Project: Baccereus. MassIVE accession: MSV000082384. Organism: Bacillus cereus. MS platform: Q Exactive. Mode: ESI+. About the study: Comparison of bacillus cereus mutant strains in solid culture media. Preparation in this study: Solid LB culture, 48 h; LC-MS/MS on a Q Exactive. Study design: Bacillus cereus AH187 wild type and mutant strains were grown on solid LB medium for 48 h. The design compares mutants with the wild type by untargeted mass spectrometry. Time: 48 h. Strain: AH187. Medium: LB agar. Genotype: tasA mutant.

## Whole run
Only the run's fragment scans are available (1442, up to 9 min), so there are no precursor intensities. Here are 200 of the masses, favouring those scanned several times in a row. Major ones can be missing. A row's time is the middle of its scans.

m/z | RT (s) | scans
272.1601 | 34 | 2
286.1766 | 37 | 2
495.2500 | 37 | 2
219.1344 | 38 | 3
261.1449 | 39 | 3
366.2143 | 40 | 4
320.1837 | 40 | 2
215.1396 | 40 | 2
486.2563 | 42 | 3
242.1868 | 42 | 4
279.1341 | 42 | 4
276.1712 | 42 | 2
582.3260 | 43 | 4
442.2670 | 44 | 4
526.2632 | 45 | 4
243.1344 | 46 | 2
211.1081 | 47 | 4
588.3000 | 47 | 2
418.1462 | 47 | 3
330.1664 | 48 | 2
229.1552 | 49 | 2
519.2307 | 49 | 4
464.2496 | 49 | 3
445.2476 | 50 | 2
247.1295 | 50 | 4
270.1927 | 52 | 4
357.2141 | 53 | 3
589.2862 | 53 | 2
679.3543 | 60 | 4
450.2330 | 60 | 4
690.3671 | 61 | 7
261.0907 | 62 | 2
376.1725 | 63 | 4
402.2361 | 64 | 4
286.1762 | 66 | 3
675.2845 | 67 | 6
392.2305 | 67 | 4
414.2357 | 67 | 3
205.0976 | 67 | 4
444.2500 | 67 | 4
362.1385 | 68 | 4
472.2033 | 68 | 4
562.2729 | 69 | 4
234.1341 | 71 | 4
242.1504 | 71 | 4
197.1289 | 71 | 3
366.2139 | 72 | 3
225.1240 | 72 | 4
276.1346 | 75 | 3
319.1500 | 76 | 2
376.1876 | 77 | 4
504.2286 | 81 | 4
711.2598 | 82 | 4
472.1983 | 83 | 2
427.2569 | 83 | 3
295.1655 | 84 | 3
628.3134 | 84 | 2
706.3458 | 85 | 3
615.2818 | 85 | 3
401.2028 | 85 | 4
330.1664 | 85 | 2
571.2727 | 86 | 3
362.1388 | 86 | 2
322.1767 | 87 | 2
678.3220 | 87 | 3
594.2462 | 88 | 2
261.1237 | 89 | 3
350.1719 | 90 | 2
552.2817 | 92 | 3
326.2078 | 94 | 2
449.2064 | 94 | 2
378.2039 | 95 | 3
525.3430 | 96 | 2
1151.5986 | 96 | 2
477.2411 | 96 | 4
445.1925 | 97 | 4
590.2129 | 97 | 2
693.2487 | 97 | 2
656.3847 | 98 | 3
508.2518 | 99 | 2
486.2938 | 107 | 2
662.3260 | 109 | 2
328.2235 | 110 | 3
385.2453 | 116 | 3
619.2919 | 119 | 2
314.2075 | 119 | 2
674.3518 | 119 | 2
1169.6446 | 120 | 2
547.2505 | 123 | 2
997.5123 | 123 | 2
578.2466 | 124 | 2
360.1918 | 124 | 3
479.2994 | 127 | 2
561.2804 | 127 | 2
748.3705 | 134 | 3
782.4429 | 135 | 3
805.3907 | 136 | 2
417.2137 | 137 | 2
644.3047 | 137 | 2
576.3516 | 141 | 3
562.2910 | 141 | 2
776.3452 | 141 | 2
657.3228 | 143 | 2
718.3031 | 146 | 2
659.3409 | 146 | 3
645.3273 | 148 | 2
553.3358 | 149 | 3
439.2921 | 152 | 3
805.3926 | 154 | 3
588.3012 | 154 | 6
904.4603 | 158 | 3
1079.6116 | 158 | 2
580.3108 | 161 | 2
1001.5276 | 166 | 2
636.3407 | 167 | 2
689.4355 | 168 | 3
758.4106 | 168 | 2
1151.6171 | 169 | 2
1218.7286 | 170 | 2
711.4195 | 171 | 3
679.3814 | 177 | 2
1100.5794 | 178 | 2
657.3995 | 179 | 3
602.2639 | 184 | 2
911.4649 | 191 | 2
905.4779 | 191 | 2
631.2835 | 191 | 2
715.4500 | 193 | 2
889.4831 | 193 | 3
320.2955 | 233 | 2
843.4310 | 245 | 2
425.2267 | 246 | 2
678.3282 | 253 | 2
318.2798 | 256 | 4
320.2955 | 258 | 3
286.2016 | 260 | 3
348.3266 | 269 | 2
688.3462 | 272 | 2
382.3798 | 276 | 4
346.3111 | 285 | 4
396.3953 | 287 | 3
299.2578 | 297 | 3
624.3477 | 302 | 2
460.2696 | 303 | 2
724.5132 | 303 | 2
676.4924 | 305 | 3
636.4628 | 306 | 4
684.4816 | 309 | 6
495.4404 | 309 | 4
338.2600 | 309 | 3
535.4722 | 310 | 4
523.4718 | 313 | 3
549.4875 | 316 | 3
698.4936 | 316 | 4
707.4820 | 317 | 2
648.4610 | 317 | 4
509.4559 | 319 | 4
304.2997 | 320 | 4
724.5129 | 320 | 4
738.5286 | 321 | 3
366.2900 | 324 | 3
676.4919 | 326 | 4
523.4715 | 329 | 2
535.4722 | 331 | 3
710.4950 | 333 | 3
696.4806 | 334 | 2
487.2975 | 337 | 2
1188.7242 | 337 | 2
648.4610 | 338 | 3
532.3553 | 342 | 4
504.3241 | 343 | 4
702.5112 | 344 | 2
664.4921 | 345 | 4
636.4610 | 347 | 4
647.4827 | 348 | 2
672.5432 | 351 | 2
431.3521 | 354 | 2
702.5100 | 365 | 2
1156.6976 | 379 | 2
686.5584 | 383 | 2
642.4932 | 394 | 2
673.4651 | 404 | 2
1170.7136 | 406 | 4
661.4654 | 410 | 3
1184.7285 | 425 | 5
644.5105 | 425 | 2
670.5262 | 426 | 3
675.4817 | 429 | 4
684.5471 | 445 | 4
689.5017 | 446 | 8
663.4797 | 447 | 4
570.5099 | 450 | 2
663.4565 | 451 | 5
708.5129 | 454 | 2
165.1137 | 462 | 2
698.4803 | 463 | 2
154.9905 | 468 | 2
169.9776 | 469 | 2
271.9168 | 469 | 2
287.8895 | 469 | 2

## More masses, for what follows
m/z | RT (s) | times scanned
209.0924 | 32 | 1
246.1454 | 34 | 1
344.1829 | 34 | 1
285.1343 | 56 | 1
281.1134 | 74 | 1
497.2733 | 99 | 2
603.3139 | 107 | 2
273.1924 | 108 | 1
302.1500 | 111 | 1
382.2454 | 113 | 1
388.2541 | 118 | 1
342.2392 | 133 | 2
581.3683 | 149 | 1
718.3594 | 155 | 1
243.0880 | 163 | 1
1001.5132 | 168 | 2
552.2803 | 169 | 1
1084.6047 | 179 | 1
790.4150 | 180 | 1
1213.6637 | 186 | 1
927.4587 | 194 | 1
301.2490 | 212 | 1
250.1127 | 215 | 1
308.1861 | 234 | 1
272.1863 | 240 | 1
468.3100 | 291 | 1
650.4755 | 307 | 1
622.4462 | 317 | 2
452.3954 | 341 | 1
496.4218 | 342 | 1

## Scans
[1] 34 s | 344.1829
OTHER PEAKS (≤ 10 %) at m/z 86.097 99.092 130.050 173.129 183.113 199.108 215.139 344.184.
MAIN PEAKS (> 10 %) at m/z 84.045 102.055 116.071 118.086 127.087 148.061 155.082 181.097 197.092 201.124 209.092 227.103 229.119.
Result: [M+H]+ of C15H25N3O6; a weak lead is Glu-Val-Pro, CC(C)C(NC(=O)C(N)CCC(=O)O)C(=O)N1CCCC1C(=O)O or something close to it. Estimated probability 0.69. Class: Carboxylic acids and derivatives.
Annotated peaks:
  344.184 C15H26N3O6+ precursor
  229.119 C10H17N2O4+
  227.103 C10H15N2O4+
  209.092 C10H13N2O3+
  201.124 C9H17N2O3+
  199.108 C9H15N2O3+
  197.092 C9H13N2O3+
  183.113 C9H15N2O2+
  181.097 C9H13N2O2+
  155.082 C7H11N2O2+
  148.061 C5H10NO4+
  130.050 C5H8NO3+
  127.087 C6H11N2O+
  118.086 C5H12NO2+
  116.071 C5H10NO2+
  102.055 C4H8NO2+
  99.092 C5H11N2+
  84.045 C4H6NO+

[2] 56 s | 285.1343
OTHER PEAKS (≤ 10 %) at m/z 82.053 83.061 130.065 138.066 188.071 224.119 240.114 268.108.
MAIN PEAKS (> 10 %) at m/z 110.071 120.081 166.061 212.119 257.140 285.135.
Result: [M+H]+ of C15H16N4O2; probably CYCLO(-HIS-PHE), O=C1NC(Cc2cnc[nH]2)C(=O)NC1Cc1ccccc1 or a near isomer. Estimated probability 0.71.
Annotated peaks:
  285.135 C15H17N4O2+ precursor
  268.108 C15H14N3O2+
  257.140 C14H17N4O+
  212.119 C13H14N3+
  188.071 C11H10NO2+
  166.061 C7H8N3O2+
  138.066 C6H8N3O+
  120.081 C8H10N+
  110.071 C5H8N3+
  83.061 C4H7N2+

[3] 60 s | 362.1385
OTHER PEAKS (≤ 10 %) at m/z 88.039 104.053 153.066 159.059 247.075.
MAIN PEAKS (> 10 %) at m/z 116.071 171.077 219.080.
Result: [M+H]+ of C14H23N3O6S; a weak lead is Asp-Met-Pro, CSCCC(NC(=O)C(N)CC(=O)O)C(=O)N1CCCC1C(=O)O or something close to it. Estimated probability 0.53.
Chance of each structure for C14H23N3O6S [M+H]+:
  Asp-Met-Pro, CSCCC(NC(=O)C(N)CC(=O)O)C(=O)N1CCCC1C(=O)O: 41%
  Met-Asp-Pro, CSCCC(N)C(=O)NC(CC(=O)O)C(=O)N1CCCC1C(=O)O: 4%
  none of these: 55%
Annotated peaks:
  219.080 C8H15N2O3S+
  171.077 C7H11N2O3+
  153.066 C7H9N2O2+
  116.071 C5H10NO2+
  104.053 C4H10NS+

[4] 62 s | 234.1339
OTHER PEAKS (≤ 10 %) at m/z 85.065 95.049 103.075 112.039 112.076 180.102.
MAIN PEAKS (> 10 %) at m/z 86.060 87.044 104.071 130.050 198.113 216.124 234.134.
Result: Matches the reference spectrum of Hopantenic acid. Formula C10H19NO5, ion [M+H]+, structure CC(C)(CO)C(O)C(=O)NCCCC(=O)O.
Annotated peaks:
  234.134 C10H20NO5+ precursor
  216.124 C10H18NO4+
  198.113 C10H16NO3+
  180.102 C10H14NO2+
  130.050 C5H8NO3+ from *C(=O)NCCCC(=O)O
  112.076 C6H10NO+
  112.039 C5H6NO2+
  104.071 C4H10NO2+ from *NCCCC(=O)O
  103.075 C5H11O2+ from *C(O)C(C)(C)CO
  95.049 C6H7O+
  87.044 C4H7O2+ from *CCCC(=O)O
  86.060 C4H8NO+
  85.065 C5H9O+

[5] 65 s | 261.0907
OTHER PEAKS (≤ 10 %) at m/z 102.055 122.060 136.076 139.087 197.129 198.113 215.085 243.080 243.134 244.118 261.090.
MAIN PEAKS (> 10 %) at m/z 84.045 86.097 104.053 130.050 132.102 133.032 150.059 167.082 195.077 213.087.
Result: Level 2: PyroGlu-Met | C10H16N2O4S | [M+H]+ | C1CC(C(=O)NC(CCSC)C(=O)O)NC1=O.
Annotated peaks:
  261.090 C10H17N2O4S+ precursor
  243.080 C10H15N2O3S+
  215.085 C9H15N2O2S+
  213.087 C9H13N2O4+
  198.113 C10H16NO3+
  195.077 C9H11N2O3+
  167.082 C8H11N2O2+
  150.059 C5H12NO2S+ from *NC(CCSC)C(=O)O
  139.087 C7H11N2O+
  133.032 C5H9O2S+ from *C(CCSC)C(=O)O
  132.102 C6H14NO2+
  130.050 C5H8NO3+
  122.060 C7H8NO+
  104.053 C4H10NS+
  102.055 C4H8NO2+
  86.097 C5H12N+
  84.045 C4H6NO+ from *C1CCC(=O)N1

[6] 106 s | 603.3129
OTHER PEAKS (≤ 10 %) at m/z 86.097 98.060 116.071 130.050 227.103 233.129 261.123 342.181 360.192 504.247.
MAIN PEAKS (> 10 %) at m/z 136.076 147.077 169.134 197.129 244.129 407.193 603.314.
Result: [M+H]+ of C29H42N6O8; probably CC(C)C(N)C(=O)N1CCCC1C(=O)NC(Cc1ccc(O)cc1)C(=O)N1CCCC1C(=O)NC(CCC(N)=O)C(=O)O or a near isomer. Estimated probability 0.78.
Annotated peaks:
  603.314 C29H43N6O8+ precursor
  407.193 C19H27N4O6+
  261.123 C14H17N2O3+
  244.129 C10H18N3O4+
  233.129 C13H17N2O2+
  227.103 C10H15N2O4+
  197.129 C10H17N2O2+
  169.134 C9H17N2O+
  147.077 C5H11N2O3+
  136.076 C8H10NO+
  130.050 C5H8NO3+

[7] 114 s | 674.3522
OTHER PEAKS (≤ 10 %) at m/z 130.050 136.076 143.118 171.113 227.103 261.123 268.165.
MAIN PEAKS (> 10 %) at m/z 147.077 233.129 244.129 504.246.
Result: [M+H]+ of C32H47N7O9; a weak lead is CC(N)C(=O)NC(C(=O)N1CCCC1C(=O)NC(Cc1ccc(O)cc1)C(=O)N1CCCC1C(=O)NC(CCC(N)=O)C(=O)O)C(C)C or something close to it. Estimated probability 0.52.
Annotated peaks:
  504.246 C24H34N5O7+
  261.123 C14H17N2O3+
  244.129 C10H18N3O4+
  233.129 C13H17N2O2+
  227.103 C10H15N2O4+
  147.077 C5H11N2O3+
  130.050 C5H8NO3+

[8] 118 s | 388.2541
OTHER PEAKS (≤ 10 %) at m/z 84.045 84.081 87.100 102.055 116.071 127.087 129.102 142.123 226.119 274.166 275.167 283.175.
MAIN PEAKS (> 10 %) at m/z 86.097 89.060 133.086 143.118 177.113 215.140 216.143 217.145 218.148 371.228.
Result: [M+NH4]+ of C16H34O9, probably Octaethylene glycol, OCCOCCOCCOCCOCCOCCOCCOCCO. Estimated probability 0.83.
Chance of each structure for C16H34O9 [M+NH4]+:
  Octaethylene glycol, OCCOCCOCCOCCOCCOCCOCCOCCO: 83%
  none of these: 17%
Annotated peaks:
  371.228 C16H35O9+
  283.175 C12H27O7+ from *OCCOCCOCCOCCOCCOCCO
  177.113 C8H17O4+ from *CCOCCOCCOCCO
  133.086 C6H13O3+ from *CCOCCOCCO
  89.060 C4H9O2+ from *CCOCCO

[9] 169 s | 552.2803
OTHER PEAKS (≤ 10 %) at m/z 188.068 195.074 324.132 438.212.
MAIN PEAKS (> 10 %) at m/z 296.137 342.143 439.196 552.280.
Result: [M+Na]+ of C27H39N5O6; a weak lead is CC(C)CC(NC(=O)C1CCCN1C(=O)C(Cc1ccccc1)NC(=O)C1CCCN1C(=O)CN)C(=O)O or something close to it. Estimated probability 0.52.
Annotated peaks:
  552.280 C27H39N5NaO6+ precursor
  439.196 C21H28N4NaO5+
  438.212 C21H29N5NaO4+
  342.143 C16H21N3NaO4+
  324.132 C16H19N3NaO3+
  195.074 C7H12N2NaO3+

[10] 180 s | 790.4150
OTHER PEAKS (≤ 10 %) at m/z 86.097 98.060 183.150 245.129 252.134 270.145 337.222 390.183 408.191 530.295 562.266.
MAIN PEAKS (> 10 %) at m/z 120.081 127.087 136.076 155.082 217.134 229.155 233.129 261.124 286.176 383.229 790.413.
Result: [M+H]+ of C41H55N7O9; probably CCC(C)C(NC(=O)C1CCCN1C(=O)CNC(=O)C1CCCN1C(=O)C(Cc1ccccc1)NC(=O)C1CCCN1C(=O)C(N)Cc1ccc(O)cc1)C(=O)O or a near isomer. Estimated probability 0.76.
Annotated peaks:
  790.413 C41H56N7O9+ precursor
  390.183 C23H24N3O3+
  337.222 C16H33O7+
  286.176 C13H24N3O4+
  270.145 C12H20N3O4+
  261.124 C14H17N2O3+
  245.129 C14H17N2O2+
  233.129 C13H17N2O2+
  229.155 C11H21N2O3+
  217.134 C13H17N2O+
  183.150 C10H19N2O+
  155.082 C7H11N2O2+
  136.076 C8H10NO+
  127.087 C6H11N2O+
  120.081 C8H10N+
  86.097 C5H12N+

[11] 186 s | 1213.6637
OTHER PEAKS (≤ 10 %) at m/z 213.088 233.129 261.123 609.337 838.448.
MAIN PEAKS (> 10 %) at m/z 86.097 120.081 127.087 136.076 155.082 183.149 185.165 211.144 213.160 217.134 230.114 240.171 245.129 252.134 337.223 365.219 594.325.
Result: [M+H]+ of C61H88N12O14; a weak lead is CCC(C)C(NC(=O)C1CCCN1C(=O)CNC(=O)C1CCCN1C(=O)C(Cc1ccccc1)NC(=O)C1CCCN1C(=O)C(Cc1ccc(O)cc1)NC(=O)C(NC(=O)C(N)CC(C)C)C(C)C)C(=O)N1CCCC1C(=O)NC(CC(N)=O)C(=O)O or something close to it. Estimated probability 0.52.
Chance of each structure for C61H88N12O14 [M+H]+:
  CCC(C)C(NC(=O)C1CCCN1C(=O)CNC(=O)C1CCCN1C(=O)C(Cc1ccccc1)NC(=O)C1CCCN1C(=O)C(Cc1ccc(O)cc1)NC(=O)C(NC(=O)C(N)CC(C)C)C(C)C)C(=O)N1CCCC1C(=O)NC(CC(N)=O)C(=O)O: 29%
  none of these: 71%
Annotated peaks:
  261.123 C14H17N2O3+
  252.134 C12H18N3O3+
  245.129 C14H17N2O2+
  240.171 C12H22N3O2+
  233.129 C13H17N2O2+
  230.114 C9H16N3O4+
  217.134 C13H17N2O+
  213.160 C11H21N2O2+
  213.088 C9H13N2O4+
  211.144 C11H19N2O2+
  185.165 C10H21N2O+
  183.149 C10H19N2O+
  155.082 C7H11N2O2+
  136.076 C8H10NO+
  127.087 C6H11N2O+
  120.081 C8H10N+
  86.097 C5H12N+

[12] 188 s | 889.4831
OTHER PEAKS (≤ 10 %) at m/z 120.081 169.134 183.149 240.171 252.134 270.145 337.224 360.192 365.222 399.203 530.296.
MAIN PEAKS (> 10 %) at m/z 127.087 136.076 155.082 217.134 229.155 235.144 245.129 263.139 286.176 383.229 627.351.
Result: [M+H]+ of C46H64N8O10; a weak lead is CCC(C)C(NC(=O)C1CCCN1C(=O)CNC(=O)C1CCCN1C(=O)C(Cc1ccccc1)NC(=O)C1CCCN1C(=O)C(Cc1ccc(O)cc1)NC(=O)C(N)C(C)C)C(=O)O or something close to it. Estimated probability 0.51.
Chance of each structure for C46H64N8O10 [M+H]+:
  CCC(C)C(NC(=O)C1CCCN1C(=O)CNC(=O)C1CCCN1C(=O)C(Cc1ccccc1)NC(=O)C1CCCN1C(=O)C(Cc1ccc(O)cc1)NC(=O)C(N)C(C)C)C(=O)O: 37%
  CCC(C)C(NC(=O)C1CCCN1C(=O)CNC(=O)C1CCCN1C(=O)C(Cc1ccccc1)NC(=O)C1CCCN1C(=O)C(NC(=O)C(N)Cc1ccc(O)cc1)C(C)C)C(=O)O (in silico): 3%
  none of these: 60%
Annotated peaks:
  627.351 C32H47N6O7+
  337.224 C17H29N4O3+
  286.176 C13H24N3O4+
  263.139 C14H19N2O3+
  252.134 C12H18N3O3+
  245.129 C14H17N2O2+
  235.144 C13H19N2O2+
  229.155 C11H21N2O3+
  217.134 C13H17N2O+
  183.149 C10H19N2O+
  155.082 C7H11N2O2+
  136.076 C8H10NO+
  127.087 C6H11N2O+
  120.081 C8H10N+

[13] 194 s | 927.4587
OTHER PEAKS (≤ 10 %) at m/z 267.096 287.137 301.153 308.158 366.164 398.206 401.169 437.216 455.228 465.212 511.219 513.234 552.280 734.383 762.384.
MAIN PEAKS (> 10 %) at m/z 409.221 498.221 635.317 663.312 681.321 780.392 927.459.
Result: [M+Na]+ of C46H64N8O11; a weak lead is CC(NC(=O)C(N)C(C)C)C(=O)N1CCCC1C(=O)NC(Cc1ccccc1)C(=O)N1CCCC1C(=O)NC(CCC(=O)O)C(=O)NC(C(=O)NC(Cc1ccccc1)C(=O)O)C(C)C or something close to it. Another ion of the same compound would help confirm this. Estimated probability 0.51.

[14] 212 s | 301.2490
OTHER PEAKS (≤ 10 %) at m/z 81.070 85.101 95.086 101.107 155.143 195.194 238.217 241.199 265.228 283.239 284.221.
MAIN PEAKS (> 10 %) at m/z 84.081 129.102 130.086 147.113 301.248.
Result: [M+H]+ of C16H32N2O3; best candidate, uncertain: Lys-C10:0, CCCCCCCCCC(=O)NC(CCCCN)C(=O)O. Estimated probability 0.65. Class: Carboxylic acids and derivatives.
Chance of each structure for C16H32N2O3 [M+H]+:
  Lys-C10:0, CCCCCCCCCC(=O)NC(CCCCN)C(=O)O: 65%
  none of these: 35%
Annotated peaks:
  301.248 C16H33N2O3+ precursor
  283.239 C16H31N2O2+
  238.217 C15H28NO+
  147.113 C6H15N2O2+
  130.086 C6H12NO2+
  129.102 C6H13N2O+
  84.081 C5H10N+

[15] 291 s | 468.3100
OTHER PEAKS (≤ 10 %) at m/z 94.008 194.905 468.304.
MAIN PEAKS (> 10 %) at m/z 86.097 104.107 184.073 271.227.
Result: LPC 14:0, C22H46NO7P, [M+H]+; lysophosphatidylcholine by its class-specific fragments.
Annotated peaks:
  468.304 C22H47NO7P+ precursor
  271.227 C16H31O3+
  184.073 C5H15NO4P+
  104.107 C5H14NO+
  86.097 C5H12N+

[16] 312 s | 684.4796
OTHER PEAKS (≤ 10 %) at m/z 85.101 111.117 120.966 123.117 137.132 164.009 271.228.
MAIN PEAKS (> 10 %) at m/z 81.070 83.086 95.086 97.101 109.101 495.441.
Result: Level 3: PG 28:0 | C34H67O10P | [M+NH4]+.
Annotated peaks:
  495.441 C31H59O4+
  271.228 C16H31O3+
  123.117 C9H15+
  109.101 C8H13+
  97.101 C7H13+
  95.086 C7H11+
  85.101 C6H13+
  83.086 C6H11+
  81.070 C6H9+

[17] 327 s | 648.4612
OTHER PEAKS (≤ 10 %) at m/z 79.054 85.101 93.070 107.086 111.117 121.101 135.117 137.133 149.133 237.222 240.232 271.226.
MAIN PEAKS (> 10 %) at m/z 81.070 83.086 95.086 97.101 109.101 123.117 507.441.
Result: Fragments are those of a phosphatidylethanolamine. Mass fits PE 29:1, C34H66NO8P, as [M+H]+. Only the total of carbons and double bonds is known.
Annotated peaks:
  507.441 C32H59O4+
  271.226 C16H31O3+
  240.232 C15H30NO+
  135.117 C10H15+
  123.117 C9H15+
  121.101 C9H13+
  109.101 C8H13+
  97.101 C7H13+
  95.086 C7H11+
  83.086 C6H11+
  81.070 C6H9+

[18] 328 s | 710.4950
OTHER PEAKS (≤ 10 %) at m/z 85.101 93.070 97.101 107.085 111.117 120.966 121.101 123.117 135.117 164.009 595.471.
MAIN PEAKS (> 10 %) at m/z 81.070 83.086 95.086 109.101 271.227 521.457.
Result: [M+NH4]+ of PG 30:1, C36H69O10P (rule-based lipid annotation).
Annotated peaks:
  521.457 C33H61O4+
  271.227 C16H31O3+
  135.117 C10H15+
  123.117 C9H15+
  121.101 C9H13+
  109.101 C8H13+
  107.085 C8H11+
  97.101 C7H13+
  95.086 C7H11+
  83.086 C6H11+
  81.070 C6H9+

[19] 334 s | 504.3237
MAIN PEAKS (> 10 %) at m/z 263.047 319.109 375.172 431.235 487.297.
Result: [M+NH4]+ of C29H43O4P; best candidate, uncertain: CC(C)(C)c1cc2c(c(C(C)(C)C)c1)OP(=O)(O)Oc1c(cc(C(C)(C)C)cc1C(C)(C)C)C2. Estimated probability 0.63.
Chance of each structure for C29H43O4P [M+NH4]+:
  CC(C)(C)c1cc2c(c(C(C)(C)C)c1)OP(=O)(O)Oc1c(cc(C(C)(C)C)cc1C(C)(C)C)C2: 63%
  none of these: 37%
Annotated peaks:
  487.297 C29H44O4P+
  431.235 C25H36O4P+
  375.172 C21H28O4P+
  319.109 C17H20O4P+
  263.047 C13H12O4P+

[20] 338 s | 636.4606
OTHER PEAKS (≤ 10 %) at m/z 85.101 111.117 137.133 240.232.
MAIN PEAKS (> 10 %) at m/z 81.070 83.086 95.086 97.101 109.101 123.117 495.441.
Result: phosphatidylethanolamine; PE 28:0; C33H66NO8P; [M+H]+.
Annotated peaks:
  495.441 C31H59O4+
  123.117 C9H15+
  111.117 C8H15+
  109.101 C8H13+
  97.101 C7H13+
  95.086 C7H11+
  85.101 C6H13+
  83.086 C6H11+
  81.070 C6H9+

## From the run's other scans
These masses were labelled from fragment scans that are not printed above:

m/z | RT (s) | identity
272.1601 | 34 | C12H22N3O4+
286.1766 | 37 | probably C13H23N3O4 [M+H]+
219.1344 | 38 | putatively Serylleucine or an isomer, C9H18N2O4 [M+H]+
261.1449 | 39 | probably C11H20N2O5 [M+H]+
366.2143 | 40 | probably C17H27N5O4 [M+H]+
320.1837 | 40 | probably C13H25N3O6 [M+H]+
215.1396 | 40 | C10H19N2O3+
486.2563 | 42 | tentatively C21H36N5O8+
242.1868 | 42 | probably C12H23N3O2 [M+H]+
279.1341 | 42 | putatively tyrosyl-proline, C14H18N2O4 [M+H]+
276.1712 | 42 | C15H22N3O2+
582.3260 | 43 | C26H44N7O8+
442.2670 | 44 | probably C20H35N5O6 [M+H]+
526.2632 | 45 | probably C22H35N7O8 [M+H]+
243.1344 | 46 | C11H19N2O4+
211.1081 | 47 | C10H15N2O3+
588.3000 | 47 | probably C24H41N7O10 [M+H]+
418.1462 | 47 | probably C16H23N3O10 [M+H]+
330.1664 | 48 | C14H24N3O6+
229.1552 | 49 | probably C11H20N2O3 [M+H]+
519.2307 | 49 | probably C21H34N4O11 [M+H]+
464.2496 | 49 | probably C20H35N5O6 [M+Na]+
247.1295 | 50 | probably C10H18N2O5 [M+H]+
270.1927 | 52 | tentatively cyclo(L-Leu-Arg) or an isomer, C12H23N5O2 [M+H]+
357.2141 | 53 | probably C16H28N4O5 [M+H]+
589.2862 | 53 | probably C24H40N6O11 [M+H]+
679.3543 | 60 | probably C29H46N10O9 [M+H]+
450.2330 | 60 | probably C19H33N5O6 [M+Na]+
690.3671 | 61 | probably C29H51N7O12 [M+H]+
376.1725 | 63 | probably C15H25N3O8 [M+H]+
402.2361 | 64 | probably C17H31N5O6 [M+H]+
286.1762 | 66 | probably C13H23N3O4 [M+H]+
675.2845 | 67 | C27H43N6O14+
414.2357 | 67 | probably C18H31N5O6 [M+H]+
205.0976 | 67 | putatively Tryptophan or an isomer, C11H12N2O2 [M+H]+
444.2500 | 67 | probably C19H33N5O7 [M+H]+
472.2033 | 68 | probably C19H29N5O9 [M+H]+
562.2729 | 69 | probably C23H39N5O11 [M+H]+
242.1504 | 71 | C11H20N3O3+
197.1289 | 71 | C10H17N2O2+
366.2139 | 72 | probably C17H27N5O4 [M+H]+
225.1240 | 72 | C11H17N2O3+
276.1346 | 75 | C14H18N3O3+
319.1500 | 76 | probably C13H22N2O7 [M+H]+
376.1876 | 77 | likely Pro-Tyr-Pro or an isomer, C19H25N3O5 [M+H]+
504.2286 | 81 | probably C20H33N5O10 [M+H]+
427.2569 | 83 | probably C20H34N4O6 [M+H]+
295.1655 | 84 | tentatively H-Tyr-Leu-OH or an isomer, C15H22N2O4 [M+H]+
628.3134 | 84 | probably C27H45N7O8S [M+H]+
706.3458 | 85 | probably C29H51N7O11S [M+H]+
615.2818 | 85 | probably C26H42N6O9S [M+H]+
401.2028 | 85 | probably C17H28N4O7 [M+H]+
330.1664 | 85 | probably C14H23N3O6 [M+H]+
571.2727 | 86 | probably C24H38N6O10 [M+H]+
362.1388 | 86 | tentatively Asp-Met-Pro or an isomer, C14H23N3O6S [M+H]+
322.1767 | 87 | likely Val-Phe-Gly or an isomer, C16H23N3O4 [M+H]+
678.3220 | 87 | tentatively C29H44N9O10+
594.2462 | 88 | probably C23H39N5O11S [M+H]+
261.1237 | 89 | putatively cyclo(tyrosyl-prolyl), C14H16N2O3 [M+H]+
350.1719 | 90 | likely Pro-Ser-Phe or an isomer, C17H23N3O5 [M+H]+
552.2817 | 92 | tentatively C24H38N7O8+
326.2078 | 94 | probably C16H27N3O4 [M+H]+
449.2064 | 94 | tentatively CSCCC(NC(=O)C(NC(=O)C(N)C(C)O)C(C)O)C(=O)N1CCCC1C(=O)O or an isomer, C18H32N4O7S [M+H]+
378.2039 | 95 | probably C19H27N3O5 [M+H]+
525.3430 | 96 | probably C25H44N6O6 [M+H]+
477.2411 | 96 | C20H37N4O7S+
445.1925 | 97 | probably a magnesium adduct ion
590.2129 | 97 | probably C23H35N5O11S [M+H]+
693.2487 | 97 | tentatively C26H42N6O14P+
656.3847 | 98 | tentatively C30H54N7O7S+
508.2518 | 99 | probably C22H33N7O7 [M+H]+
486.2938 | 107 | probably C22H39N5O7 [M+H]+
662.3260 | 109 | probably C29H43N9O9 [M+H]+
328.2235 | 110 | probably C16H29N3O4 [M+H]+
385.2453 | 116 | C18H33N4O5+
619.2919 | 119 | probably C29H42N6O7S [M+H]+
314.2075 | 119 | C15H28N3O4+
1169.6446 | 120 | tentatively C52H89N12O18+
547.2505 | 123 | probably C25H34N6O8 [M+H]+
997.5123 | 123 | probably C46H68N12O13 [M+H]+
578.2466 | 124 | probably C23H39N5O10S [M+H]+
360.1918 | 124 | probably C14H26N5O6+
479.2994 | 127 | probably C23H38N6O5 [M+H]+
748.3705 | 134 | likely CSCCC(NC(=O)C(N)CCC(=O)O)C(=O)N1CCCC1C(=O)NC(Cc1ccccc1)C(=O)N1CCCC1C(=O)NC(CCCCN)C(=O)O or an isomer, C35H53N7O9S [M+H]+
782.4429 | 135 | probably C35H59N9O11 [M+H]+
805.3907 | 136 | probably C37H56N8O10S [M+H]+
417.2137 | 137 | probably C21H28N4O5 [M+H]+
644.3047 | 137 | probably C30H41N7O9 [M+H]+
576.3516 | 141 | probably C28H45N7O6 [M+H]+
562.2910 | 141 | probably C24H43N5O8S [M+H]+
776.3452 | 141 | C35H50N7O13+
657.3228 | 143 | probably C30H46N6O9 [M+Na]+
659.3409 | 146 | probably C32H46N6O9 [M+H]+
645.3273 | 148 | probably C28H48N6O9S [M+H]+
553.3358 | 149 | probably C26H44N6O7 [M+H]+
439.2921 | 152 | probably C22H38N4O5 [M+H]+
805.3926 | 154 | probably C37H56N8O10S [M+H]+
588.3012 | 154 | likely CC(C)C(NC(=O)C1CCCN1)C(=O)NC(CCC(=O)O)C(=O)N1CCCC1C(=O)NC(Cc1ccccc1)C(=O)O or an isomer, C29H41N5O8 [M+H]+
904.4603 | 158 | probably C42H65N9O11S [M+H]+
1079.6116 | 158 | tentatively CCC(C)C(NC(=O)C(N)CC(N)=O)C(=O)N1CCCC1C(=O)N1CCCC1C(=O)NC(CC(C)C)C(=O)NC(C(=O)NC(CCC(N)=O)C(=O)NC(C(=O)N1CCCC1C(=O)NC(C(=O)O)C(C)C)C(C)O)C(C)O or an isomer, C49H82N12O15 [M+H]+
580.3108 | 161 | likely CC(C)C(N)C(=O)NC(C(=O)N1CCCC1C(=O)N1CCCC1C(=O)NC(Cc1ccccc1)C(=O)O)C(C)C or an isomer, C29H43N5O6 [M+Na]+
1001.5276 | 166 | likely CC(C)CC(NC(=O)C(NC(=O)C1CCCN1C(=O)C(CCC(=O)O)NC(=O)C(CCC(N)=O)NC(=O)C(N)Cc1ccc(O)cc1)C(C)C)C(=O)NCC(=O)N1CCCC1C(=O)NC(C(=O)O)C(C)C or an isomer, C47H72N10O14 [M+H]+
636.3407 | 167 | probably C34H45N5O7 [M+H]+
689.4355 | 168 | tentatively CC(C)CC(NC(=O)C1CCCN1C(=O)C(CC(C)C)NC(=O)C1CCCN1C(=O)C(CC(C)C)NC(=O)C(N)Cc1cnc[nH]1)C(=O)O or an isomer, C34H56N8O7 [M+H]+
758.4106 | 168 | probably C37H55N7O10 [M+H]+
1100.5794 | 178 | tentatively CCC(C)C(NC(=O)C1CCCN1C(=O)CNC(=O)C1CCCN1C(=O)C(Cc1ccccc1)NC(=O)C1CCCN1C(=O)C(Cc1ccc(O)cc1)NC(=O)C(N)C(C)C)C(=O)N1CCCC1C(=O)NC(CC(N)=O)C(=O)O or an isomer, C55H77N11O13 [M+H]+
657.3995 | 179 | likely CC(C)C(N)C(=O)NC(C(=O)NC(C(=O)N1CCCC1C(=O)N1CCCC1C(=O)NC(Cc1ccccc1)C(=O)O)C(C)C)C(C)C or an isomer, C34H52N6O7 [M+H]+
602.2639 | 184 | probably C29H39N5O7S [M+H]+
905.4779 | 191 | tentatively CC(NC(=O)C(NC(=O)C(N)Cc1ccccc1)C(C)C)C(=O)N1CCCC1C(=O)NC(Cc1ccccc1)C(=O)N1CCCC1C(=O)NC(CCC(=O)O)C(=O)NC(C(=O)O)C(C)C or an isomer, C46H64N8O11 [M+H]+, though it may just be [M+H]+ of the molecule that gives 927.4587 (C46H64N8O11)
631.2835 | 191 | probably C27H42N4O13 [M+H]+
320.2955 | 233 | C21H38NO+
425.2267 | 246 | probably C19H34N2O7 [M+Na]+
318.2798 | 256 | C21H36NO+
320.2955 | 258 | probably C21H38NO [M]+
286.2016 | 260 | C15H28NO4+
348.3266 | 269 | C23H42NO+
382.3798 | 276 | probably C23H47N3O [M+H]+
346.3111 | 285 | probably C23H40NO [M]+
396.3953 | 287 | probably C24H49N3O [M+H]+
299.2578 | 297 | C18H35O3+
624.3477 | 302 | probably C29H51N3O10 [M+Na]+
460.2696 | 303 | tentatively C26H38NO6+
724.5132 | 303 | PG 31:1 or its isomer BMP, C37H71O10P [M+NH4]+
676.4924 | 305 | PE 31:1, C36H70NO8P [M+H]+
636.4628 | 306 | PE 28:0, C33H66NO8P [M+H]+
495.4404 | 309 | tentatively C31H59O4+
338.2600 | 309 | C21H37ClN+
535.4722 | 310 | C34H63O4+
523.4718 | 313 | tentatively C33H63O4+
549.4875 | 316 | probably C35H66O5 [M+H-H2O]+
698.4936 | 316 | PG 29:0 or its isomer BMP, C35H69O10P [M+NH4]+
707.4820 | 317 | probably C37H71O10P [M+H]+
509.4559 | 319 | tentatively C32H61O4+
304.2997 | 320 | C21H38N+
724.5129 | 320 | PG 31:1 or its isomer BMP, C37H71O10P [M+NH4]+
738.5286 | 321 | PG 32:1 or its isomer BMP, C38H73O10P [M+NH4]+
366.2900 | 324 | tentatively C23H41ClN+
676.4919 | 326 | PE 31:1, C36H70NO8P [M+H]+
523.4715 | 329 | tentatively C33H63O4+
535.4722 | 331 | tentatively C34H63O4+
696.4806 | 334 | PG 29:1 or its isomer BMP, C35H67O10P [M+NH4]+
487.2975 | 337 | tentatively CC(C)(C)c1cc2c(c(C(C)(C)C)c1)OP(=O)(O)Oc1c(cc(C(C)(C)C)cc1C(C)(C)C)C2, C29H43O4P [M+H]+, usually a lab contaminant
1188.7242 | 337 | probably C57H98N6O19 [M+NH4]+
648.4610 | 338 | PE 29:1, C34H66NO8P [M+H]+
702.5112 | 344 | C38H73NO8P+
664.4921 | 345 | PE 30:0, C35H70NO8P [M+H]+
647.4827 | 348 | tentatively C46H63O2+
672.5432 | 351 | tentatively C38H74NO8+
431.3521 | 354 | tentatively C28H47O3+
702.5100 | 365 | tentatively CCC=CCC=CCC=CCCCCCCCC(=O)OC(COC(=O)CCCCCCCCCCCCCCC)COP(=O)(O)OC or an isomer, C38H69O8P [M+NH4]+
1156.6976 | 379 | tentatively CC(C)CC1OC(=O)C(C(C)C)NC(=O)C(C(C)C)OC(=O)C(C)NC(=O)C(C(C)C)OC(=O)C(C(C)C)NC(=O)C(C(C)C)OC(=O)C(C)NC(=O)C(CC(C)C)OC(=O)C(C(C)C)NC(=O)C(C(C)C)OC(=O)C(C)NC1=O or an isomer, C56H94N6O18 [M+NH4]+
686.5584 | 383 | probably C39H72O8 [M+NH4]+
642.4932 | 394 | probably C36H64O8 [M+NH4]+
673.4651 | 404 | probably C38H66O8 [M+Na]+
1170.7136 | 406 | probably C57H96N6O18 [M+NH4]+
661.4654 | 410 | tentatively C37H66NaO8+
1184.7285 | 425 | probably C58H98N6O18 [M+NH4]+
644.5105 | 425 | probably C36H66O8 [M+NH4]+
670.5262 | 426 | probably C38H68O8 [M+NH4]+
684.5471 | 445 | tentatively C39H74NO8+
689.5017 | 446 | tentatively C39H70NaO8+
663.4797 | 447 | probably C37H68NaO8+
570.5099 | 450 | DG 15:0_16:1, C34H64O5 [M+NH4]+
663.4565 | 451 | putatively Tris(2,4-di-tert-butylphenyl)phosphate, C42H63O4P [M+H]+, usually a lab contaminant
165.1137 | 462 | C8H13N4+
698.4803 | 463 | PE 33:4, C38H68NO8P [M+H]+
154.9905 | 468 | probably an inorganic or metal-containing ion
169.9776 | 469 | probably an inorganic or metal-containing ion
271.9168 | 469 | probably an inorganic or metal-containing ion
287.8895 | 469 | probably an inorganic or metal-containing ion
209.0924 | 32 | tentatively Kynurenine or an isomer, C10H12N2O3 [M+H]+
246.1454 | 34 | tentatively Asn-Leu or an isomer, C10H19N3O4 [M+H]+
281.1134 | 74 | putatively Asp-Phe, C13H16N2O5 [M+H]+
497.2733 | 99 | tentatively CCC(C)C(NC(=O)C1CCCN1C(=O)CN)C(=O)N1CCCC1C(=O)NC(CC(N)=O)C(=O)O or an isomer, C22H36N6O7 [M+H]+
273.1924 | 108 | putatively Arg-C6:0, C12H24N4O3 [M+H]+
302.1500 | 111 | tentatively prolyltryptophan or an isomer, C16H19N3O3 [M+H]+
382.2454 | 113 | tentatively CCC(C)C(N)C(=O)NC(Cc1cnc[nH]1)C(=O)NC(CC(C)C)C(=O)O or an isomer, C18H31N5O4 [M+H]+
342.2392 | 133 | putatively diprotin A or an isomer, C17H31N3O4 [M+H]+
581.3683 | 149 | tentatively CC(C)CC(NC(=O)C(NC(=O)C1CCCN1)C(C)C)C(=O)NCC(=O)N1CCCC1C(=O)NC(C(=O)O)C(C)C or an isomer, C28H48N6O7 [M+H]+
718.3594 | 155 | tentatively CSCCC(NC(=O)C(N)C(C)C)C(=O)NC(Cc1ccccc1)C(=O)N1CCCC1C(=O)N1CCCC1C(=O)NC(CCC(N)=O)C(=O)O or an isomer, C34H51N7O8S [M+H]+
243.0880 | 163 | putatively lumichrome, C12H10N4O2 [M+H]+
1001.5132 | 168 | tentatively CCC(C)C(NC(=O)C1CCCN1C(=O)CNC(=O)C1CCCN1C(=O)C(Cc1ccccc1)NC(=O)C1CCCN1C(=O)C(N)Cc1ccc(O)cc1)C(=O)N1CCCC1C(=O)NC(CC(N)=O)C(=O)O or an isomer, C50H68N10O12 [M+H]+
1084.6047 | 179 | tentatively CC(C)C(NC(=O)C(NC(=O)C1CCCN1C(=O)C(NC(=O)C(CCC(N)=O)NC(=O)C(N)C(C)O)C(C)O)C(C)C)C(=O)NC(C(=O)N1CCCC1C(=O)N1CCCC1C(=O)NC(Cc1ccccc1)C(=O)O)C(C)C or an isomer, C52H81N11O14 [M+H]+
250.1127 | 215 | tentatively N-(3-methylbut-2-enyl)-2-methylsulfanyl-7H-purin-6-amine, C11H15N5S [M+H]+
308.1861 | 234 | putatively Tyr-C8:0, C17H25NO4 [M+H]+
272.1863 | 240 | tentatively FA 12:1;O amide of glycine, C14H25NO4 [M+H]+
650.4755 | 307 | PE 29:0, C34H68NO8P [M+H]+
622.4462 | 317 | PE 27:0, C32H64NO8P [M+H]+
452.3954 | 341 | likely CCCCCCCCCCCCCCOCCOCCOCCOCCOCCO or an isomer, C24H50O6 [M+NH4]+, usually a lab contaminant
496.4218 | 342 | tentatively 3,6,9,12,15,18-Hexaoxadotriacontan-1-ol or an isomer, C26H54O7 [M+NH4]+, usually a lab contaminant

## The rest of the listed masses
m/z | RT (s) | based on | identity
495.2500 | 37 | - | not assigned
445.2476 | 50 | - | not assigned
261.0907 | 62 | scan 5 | putatively PyroGlu-Met, C10H16N2O4S [M+H]+
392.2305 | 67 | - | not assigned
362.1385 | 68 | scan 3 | tentatively Asp-Met-Pro or an isomer, C14H23N3O6S [M+H]+
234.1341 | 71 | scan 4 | putatively Hopantenic acid, C10H19NO5 [M+H]+
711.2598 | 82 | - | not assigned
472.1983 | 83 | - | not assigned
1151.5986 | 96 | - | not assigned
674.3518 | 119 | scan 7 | tentatively CC(N)C(=O)NC(C(=O)N1CCCC1C(=O)NC(Cc1ccc(O)cc1)C(=O)N1CCCC1C(=O)NC(CCC(N)=O)C(=O)O)C(C)C or an isomer, C32H47N7O9 [M+H]+
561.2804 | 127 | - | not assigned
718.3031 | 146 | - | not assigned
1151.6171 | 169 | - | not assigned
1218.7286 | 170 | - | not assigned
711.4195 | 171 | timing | probably [M+Na]+ of the molecule that gives 689.4355 (C34H56N8O7)
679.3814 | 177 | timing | probably [M+Na]+ of the molecule that gives 657.3995 (C34H52N6O7)
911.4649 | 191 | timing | probably [M+Na]+ of the molecule that gives 889.4831 (C46H64N8O10)
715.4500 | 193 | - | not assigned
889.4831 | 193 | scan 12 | tentatively CCC(C)C(NC(=O)C1CCCN1C(=O)CNC(=O)C1CCCN1C(=O)C(Cc1ccccc1)NC(=O)C1CCCN1C(=O)C(Cc1ccc(O)cc1)NC(=O)C(N)C(C)C)C(=O)O or an isomer, C46H64N8O10 [M+H]+
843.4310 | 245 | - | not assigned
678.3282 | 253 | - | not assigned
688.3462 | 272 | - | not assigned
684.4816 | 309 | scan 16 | PG 28:0 or its isomer BMP, C34H67O10P [M+NH4]+
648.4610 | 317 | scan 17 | PE 29:1, C34H66NO8P [M+H]+
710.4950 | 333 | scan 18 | PG 30:1 or its isomer BMP, C36H69O10P [M+NH4]+
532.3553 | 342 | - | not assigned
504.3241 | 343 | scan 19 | tentatively CC(C)(C)c1cc2c(c(C(C)(C)C)c1)OP(=O)(O)Oc1c(cc(C(C)(C)C)cc1C(C)(C)C)C2, C29H43O4P [M+NH4]+, usually a lab contaminant
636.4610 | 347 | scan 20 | PE 28:0, C33H66NO8P [M+H]+
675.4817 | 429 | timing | probably [M+Na]+ of the molecule that gives 670.5262 (C38H68O8)
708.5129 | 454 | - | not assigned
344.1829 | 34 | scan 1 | tentatively Glu-Val-Pro or an isomer, C15H25N3O6 [M+H]+
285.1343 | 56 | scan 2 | likely CYCLO(-HIS-PHE) or an isomer, C15H16N4O2 [M+H]+
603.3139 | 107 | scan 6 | likely CC(C)C(N)C(=O)N1CCCC1C(=O)NC(Cc1ccc(O)cc1)C(=O)N1CCCC1C(=O)NC(CCC(N)=O)C(=O)O or an isomer, C29H42N6O8 [M+H]+
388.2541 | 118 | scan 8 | likely Octaethylene glycol, C16H34O9 [M+NH4]+, usually a lab contaminant
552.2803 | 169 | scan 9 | tentatively CC(C)CC(NC(=O)C1CCCN1C(=O)C(Cc1ccccc1)NC(=O)C1CCCN1C(=O)CN)C(=O)O or an isomer, C27H39N5O6 [M+Na]+
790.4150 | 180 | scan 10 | likely CCC(C)C(NC(=O)C1CCCN1C(=O)CNC(=O)C1CCCN1C(=O)C(Cc1ccccc1)NC(=O)C1CCCN1C(=O)C(N)Cc1ccc(O)cc1)C(=O)O or an isomer, C41H55N7O9 [M+H]+
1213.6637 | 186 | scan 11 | tentatively CCC(C)C(NC(=O)C1CCCN1C(=O)CNC(=O)C1CCCN1C(=O)C(Cc1ccccc1)NC(=O)C1CCCN1C(=O)C(Cc1ccc(O)cc1)NC(=O)C(NC(=O)C(N)CC(C)C)C(C)C)C(=O)N1CCCC1C(=O)NC(CC(N)=O)C(=O)O or an isomer, C61H88N12O14 [M+H]+
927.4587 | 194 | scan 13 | tentatively CC(NC(=O)C(N)C(C)C)C(=O)N1CCCC1C(=O)NC(Cc1ccccc1)C(=O)N1CCCC1C(=O)NC(CCC(=O)O)C(=O)NC(C(=O)NC(Cc1ccccc1)C(=O)O)C(C)C or an isomer, C46H64N8O11 [M+Na]+
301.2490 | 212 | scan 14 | tentatively Lys-C10:0, C16H32N2O3 [M+H]+
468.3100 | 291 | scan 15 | LPC 14:0, C22H46NO7P [M+H]+

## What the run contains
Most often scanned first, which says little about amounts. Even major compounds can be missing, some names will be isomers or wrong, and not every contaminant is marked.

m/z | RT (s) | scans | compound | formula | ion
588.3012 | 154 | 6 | likely CC(C)C(NC(=O)C1CCCN1)C(=O)NC(CCC(=O)O)C(=O)N1CCCC1C(=O)NC(Cc1ccccc1)C(=O)O or an isomer | C29H41N5O8 | [M+H]+
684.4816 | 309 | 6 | PG 28:0 or its isomer BMP | C34H67O10P | [M+NH4]+
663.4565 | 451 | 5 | putatively Tris(2,4-di-tert-butylphenyl)phosphate, usually a lab contaminant | C42H63O4P | [M+H]+
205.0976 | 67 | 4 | putatively Tryptophan or an isomer | C11H12N2O2 | [M+H]+
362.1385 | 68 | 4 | tentatively Asp-Met-Pro or an isomer | C14H23N3O6S | [M+H]+
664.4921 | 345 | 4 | PE 30:0 | C35H70NO8P | [M+H]+
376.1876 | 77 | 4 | likely Pro-Tyr-Pro or an isomer | C19H25N3O5 | [M+H]+
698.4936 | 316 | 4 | PG 29:0 or its isomer BMP | C35H69O10P | [M+NH4]+
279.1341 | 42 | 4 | putatively tyrosyl-proline | C14H18N2O4 | [M+H]+
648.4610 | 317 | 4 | PE 29:1 | C34H66NO8P | [M+H]+
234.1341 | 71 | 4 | putatively Hopantenic acid | C10H19NO5 | [M+H]+
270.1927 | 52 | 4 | tentatively cyclo(L-Leu-Arg) or an isomer | C12H23N5O2 | [M+H]+
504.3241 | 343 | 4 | tentatively CC(C)(C)c1cc2c(c(C(C)(C)C)c1)OP(=O)(O)Oc1c(cc(C(C)(C)C)cc1C(C)(C)C)C2, usually a lab contaminant | C29H43O4P | [M+NH4]+
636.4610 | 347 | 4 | PE 28:0 | C33H66NO8P | [M+H]+
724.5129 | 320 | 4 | PG 31:1 or its isomer BMP | C37H71O10P | [M+NH4]+
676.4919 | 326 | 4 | PE 31:1 | C36H70NO8P | [M+H]+
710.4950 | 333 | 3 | PG 30:1 or its isomer BMP | C36H69O10P | [M+NH4]+
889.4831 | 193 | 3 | tentatively CCC(C)C(NC(=O)C1CCCN1C(=O)CNC(=O)C1CCCN1C(=O)C(Cc1ccccc1)NC(=O)C1CCCN1C(=O)C(Cc1ccc(O)cc1)NC(=O)C(N)C(C)C)C(=O)O or an isomer | C46H64N8O10 | [M+H]+
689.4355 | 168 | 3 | tentatively CC(C)CC(NC(=O)C1CCCN1C(=O)C(CC(C)C)NC(=O)C1CCCN1C(=O)C(CC(C)C)NC(=O)C(N)Cc1cnc[nH]1)C(=O)O or an isomer | C34H56N8O7 | [M+H]+
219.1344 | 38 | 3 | putatively Serylleucine or an isomer | C9H18N2O4 | [M+H]+
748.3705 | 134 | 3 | likely CSCCC(NC(=O)C(N)CCC(=O)O)C(=O)N1CCCC1C(=O)NC(Cc1ccccc1)C(=O)N1CCCC1C(=O)NC(CCCCN)C(=O)O or an isomer | C35H53N7O9S | [M+H]+
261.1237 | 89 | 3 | putatively cyclo(tyrosyl-prolyl) | C14H16N2O3 | [M+H]+
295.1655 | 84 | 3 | tentatively H-Tyr-Leu-OH or an isomer | C15H22N2O4 | [M+H]+
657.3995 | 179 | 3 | likely CC(C)C(N)C(=O)NC(C(=O)NC(C(=O)N1CCCC1C(=O)N1CCCC1C(=O)NC(Cc1ccccc1)C(=O)O)C(C)C)C(C)C or an isomer | C34H52N6O7 | [M+H]+
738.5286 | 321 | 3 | PG 32:1 or its isomer BMP | C38H73O10P | [M+NH4]+
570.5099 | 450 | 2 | DG 15:0_16:1 | C34H64O5 | [M+NH4]+
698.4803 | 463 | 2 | PE 33:4 | C38H68NO8P | [M+H]+
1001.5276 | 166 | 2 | likely CC(C)CC(NC(=O)C(NC(=O)C1CCCN1C(=O)C(CCC(=O)O)NC(=O)C(CCC(N)=O)NC(=O)C(N)Cc1ccc(O)cc1)C(C)C)C(=O)NCC(=O)N1CCCC1C(=O)NC(C(=O)O)C(C)C or an isomer | C47H72N10O14 | [M+H]+
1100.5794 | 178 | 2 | tentatively CCC(C)C(NC(=O)C1CCCN1C(=O)CNC(=O)C1CCCN1C(=O)C(Cc1ccccc1)NC(=O)C1CCCN1C(=O)C(Cc1ccc(O)cc1)NC(=O)C(N)C(C)C)C(=O)N1CCCC1C(=O)NC(CC(N)=O)C(=O)O or an isomer | C55H77N11O13 | [M+H]+
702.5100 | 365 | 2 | tentatively CCC=CCC=CCC=CCCCCCCCC(=O)OC(COC(=O)CCCCCCCCCCCCCCC)COP(=O)(O)OC or an isomer | C38H69O8P | [M+NH4]+
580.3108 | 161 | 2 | likely CC(C)C(N)C(=O)NC(C(=O)N1CCCC1C(=O)N1CCCC1C(=O)NC(Cc1ccccc1)C(=O)O)C(C)C or an isomer | C29H43N5O6 | [M+Na]+
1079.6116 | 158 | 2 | tentatively CCC(C)C(NC(=O)C(N)CC(N)=O)C(=O)N1CCCC1C(=O)N1CCCC1C(=O)NC(CC(C)C)C(=O)NC(C(=O)NC(CCC(N)=O)C(=O)NC(C(=O)N1CCCC1C(=O)NC(C(=O)O)C(C)C)C(C)O)C(C)O or an isomer | C49H82N12O15 | [M+H]+
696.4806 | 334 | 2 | PG 29:1 or its isomer BMP | C35H67O10P | [M+NH4]+
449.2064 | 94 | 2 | tentatively CSCCC(NC(=O)C(NC(=O)C(N)C(C)O)C(C)O)C(=O)N1CCCC1C(=O)O or an isomer | C18H32N4O7S | [M+H]+
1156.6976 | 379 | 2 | tentatively CC(C)CC1OC(=O)C(C(C)C)NC(=O)C(C(C)C)OC(=O)C(C)NC(=O)C(C(C)C)OC(=O)C(C(C)C)NC(=O)C(C(C)C)OC(=O)C(C)NC(=O)C(CC(C)C)OC(=O)C(C(C)C)NC(=O)C(C(C)C)OC(=O)C(C)NC1=O or an isomer | C56H94N6O18 | [M+NH4]+
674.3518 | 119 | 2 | tentatively CC(N)C(=O)NC(C(=O)N1CCCC1C(=O)NC(Cc1ccc(O)cc1)C(=O)N1CCCC1C(=O)NC(CCC(N)=O)C(=O)O)C(C)C or an isomer | C32H47N7O9 | [M+H]+
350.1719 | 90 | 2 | likely Pro-Ser-Phe or an isomer | C17H23N3O5 | [M+H]+
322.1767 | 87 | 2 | likely Val-Phe-Gly or an isomer | C16H23N3O4 | [M+H]+
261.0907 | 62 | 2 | putatively PyroGlu-Met | C10H16N2O4S | [M+H]+
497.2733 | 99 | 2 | tentatively CCC(C)C(NC(=O)C1CCCN1C(=O)CN)C(=O)N1CCCC1C(=O)NC(CC(N)=O)C(=O)O or an isomer | C22H36N6O7 | [M+H]+
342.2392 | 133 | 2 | putatively diprotin A or an isomer | C17H31N3O4 | [M+H]+
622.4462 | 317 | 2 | PE 27:0 | C32H64NO8P | [M+H]+
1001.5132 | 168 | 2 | tentatively CCC(C)C(NC(=O)C1CCCN1C(=O)CNC(=O)C1CCCN1C(=O)C(Cc1ccccc1)NC(=O)C1CCCN1C(=O)C(N)Cc1ccc(O)cc1)C(=O)N1CCCC1C(=O)NC(CC(N)=O)C(=O)O or an isomer | C50H68N10O12 | [M+H]+
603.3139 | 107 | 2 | likely CC(C)C(N)C(=O)N1CCCC1C(=O)NC(Cc1ccc(O)cc1)C(=O)N1CCCC1C(=O)NC(CCC(N)=O)C(=O)O or an isomer | C29H42N6O8 | [M+H]+
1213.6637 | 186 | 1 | tentatively CCC(C)C(NC(=O)C1CCCN1C(=O)CNC(=O)C1CCCN1C(=O)C(Cc1ccccc1)NC(=O)C1CCCN1C(=O)C(Cc1ccc(O)cc1)NC(=O)C(NC(=O)C(N)CC(C)C)C(C)C)C(=O)N1CCCC1C(=O)NC(CC(N)=O)C(=O)O or an isomer | C61H88N12O14 | [M+H]+
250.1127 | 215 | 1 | tentatively N-(3-methylbut-2-enyl)-2-methylsulfanyl-7H-purin-6-amine | C11H15N5S | [M+H]+
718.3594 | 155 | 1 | tentatively CSCCC(NC(=O)C(N)C(C)C)C(=O)NC(Cc1ccccc1)C(=O)N1CCCC1C(=O)N1CCCC1C(=O)NC(CCC(N)=O)C(=O)O or an isomer | C34H51N7O8S | [M+H]+
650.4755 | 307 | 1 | PE 29:0 | C34H68NO8P | [M+H]+
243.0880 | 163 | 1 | putatively lumichrome | C12H10N4O2 | [M+H]+
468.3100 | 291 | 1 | LPC 14:0 | C22H46NO7P | [M+H]+
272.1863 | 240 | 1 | tentatively FA 12:1;O amide of glycine | C14H25NO4 | [M+H]+
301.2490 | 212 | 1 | tentatively Lys-C10:0 | C16H32N2O3 | [M+H]+
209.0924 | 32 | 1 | tentatively Kynurenine or an isomer | C10H12N2O3 | [M+H]+
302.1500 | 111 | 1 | tentatively prolyltryptophan or an isomer | C16H19N3O3 | [M+H]+
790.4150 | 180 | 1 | likely CCC(C)C(NC(=O)C1CCCN1C(=O)CNC(=O)C1CCCN1C(=O)C(Cc1ccccc1)NC(=O)C1CCCN1C(=O)C(N)Cc1ccc(O)cc1)C(=O)O or an isomer | C41H55N7O9 | [M+H]+
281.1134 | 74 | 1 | putatively Asp-Phe | C13H16N2O5 | [M+H]+
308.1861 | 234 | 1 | putatively Tyr-C8:0 | C17H25NO4 | [M+H]+
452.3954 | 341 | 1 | likely CCCCCCCCCCCCCCOCCOCCOCCOCCOCCO or an isomer, usually a lab contaminant | C24H50O6 | [M+NH4]+
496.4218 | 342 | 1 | tentatively 3,6,9,12,15,18-Hexaoxadotriacontan-1-ol or an isomer, usually a lab contaminant | C26H54O7 | [M+NH4]+
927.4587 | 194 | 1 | tentatively CC(NC(=O)C(N)C(C)C)C(=O)N1CCCC1C(=O)NC(Cc1ccccc1)C(=O)N1CCCC1C(=O)NC(CCC(=O)O)C(=O)NC(C(=O)NC(Cc1ccccc1)C(=O)O)C(C)C or an isomer | C46H64N8O11 | [M+Na]+
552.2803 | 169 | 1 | tentatively CC(C)CC(NC(=O)C1CCCN1C(=O)C(Cc1ccccc1)NC(=O)C1CCCN1C(=O)CN)C(=O)O or an isomer | C27H39N5O6 | [M+Na]+
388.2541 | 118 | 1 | likely Octaethylene glycol, usually a lab contaminant | C16H34O9 | [M+NH4]+
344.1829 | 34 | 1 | tentatively Glu-Val-Pro or an isomer | C15H25N3O6 | [M+H]+
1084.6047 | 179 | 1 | tentatively CC(C)C(NC(=O)C(NC(=O)C1CCCN1C(=O)C(NC(=O)C(CCC(N)=O)NC(=O)C(N)C(C)O)C(C)O)C(C)C)C(=O)NC(C(=O)N1CCCC1C(=O)N1CCCC1C(=O)NC(Cc1ccccc1)C(=O)O)C(C)C or an isomer | C52H81N11O14 | [M+H]+
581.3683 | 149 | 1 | tentatively CC(C)CC(NC(=O)C(NC(=O)C1CCCN1)C(C)C)C(=O)NCC(=O)N1CCCC1C(=O)NC(C(=O)O)C(C)C or an isomer | C28H48N6O7 | [M+H]+
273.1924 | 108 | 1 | putatively Arg-C6:0 | C12H24N4O3 | [M+H]+
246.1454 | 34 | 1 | tentatively Asn-Leu or an isomer | C10H19N3O4 | [M+H]+
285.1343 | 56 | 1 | likely CYCLO(-HIS-PHE) or an isomer | C15H16N4O2 | [M+H]+
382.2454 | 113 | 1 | tentatively CCC(C)C(N)C(=O)NC(Cc1cnc[nH]1)C(=O)NC(CC(C)C)C(=O)O or an isomer | C18H31N5O4 | [M+H]+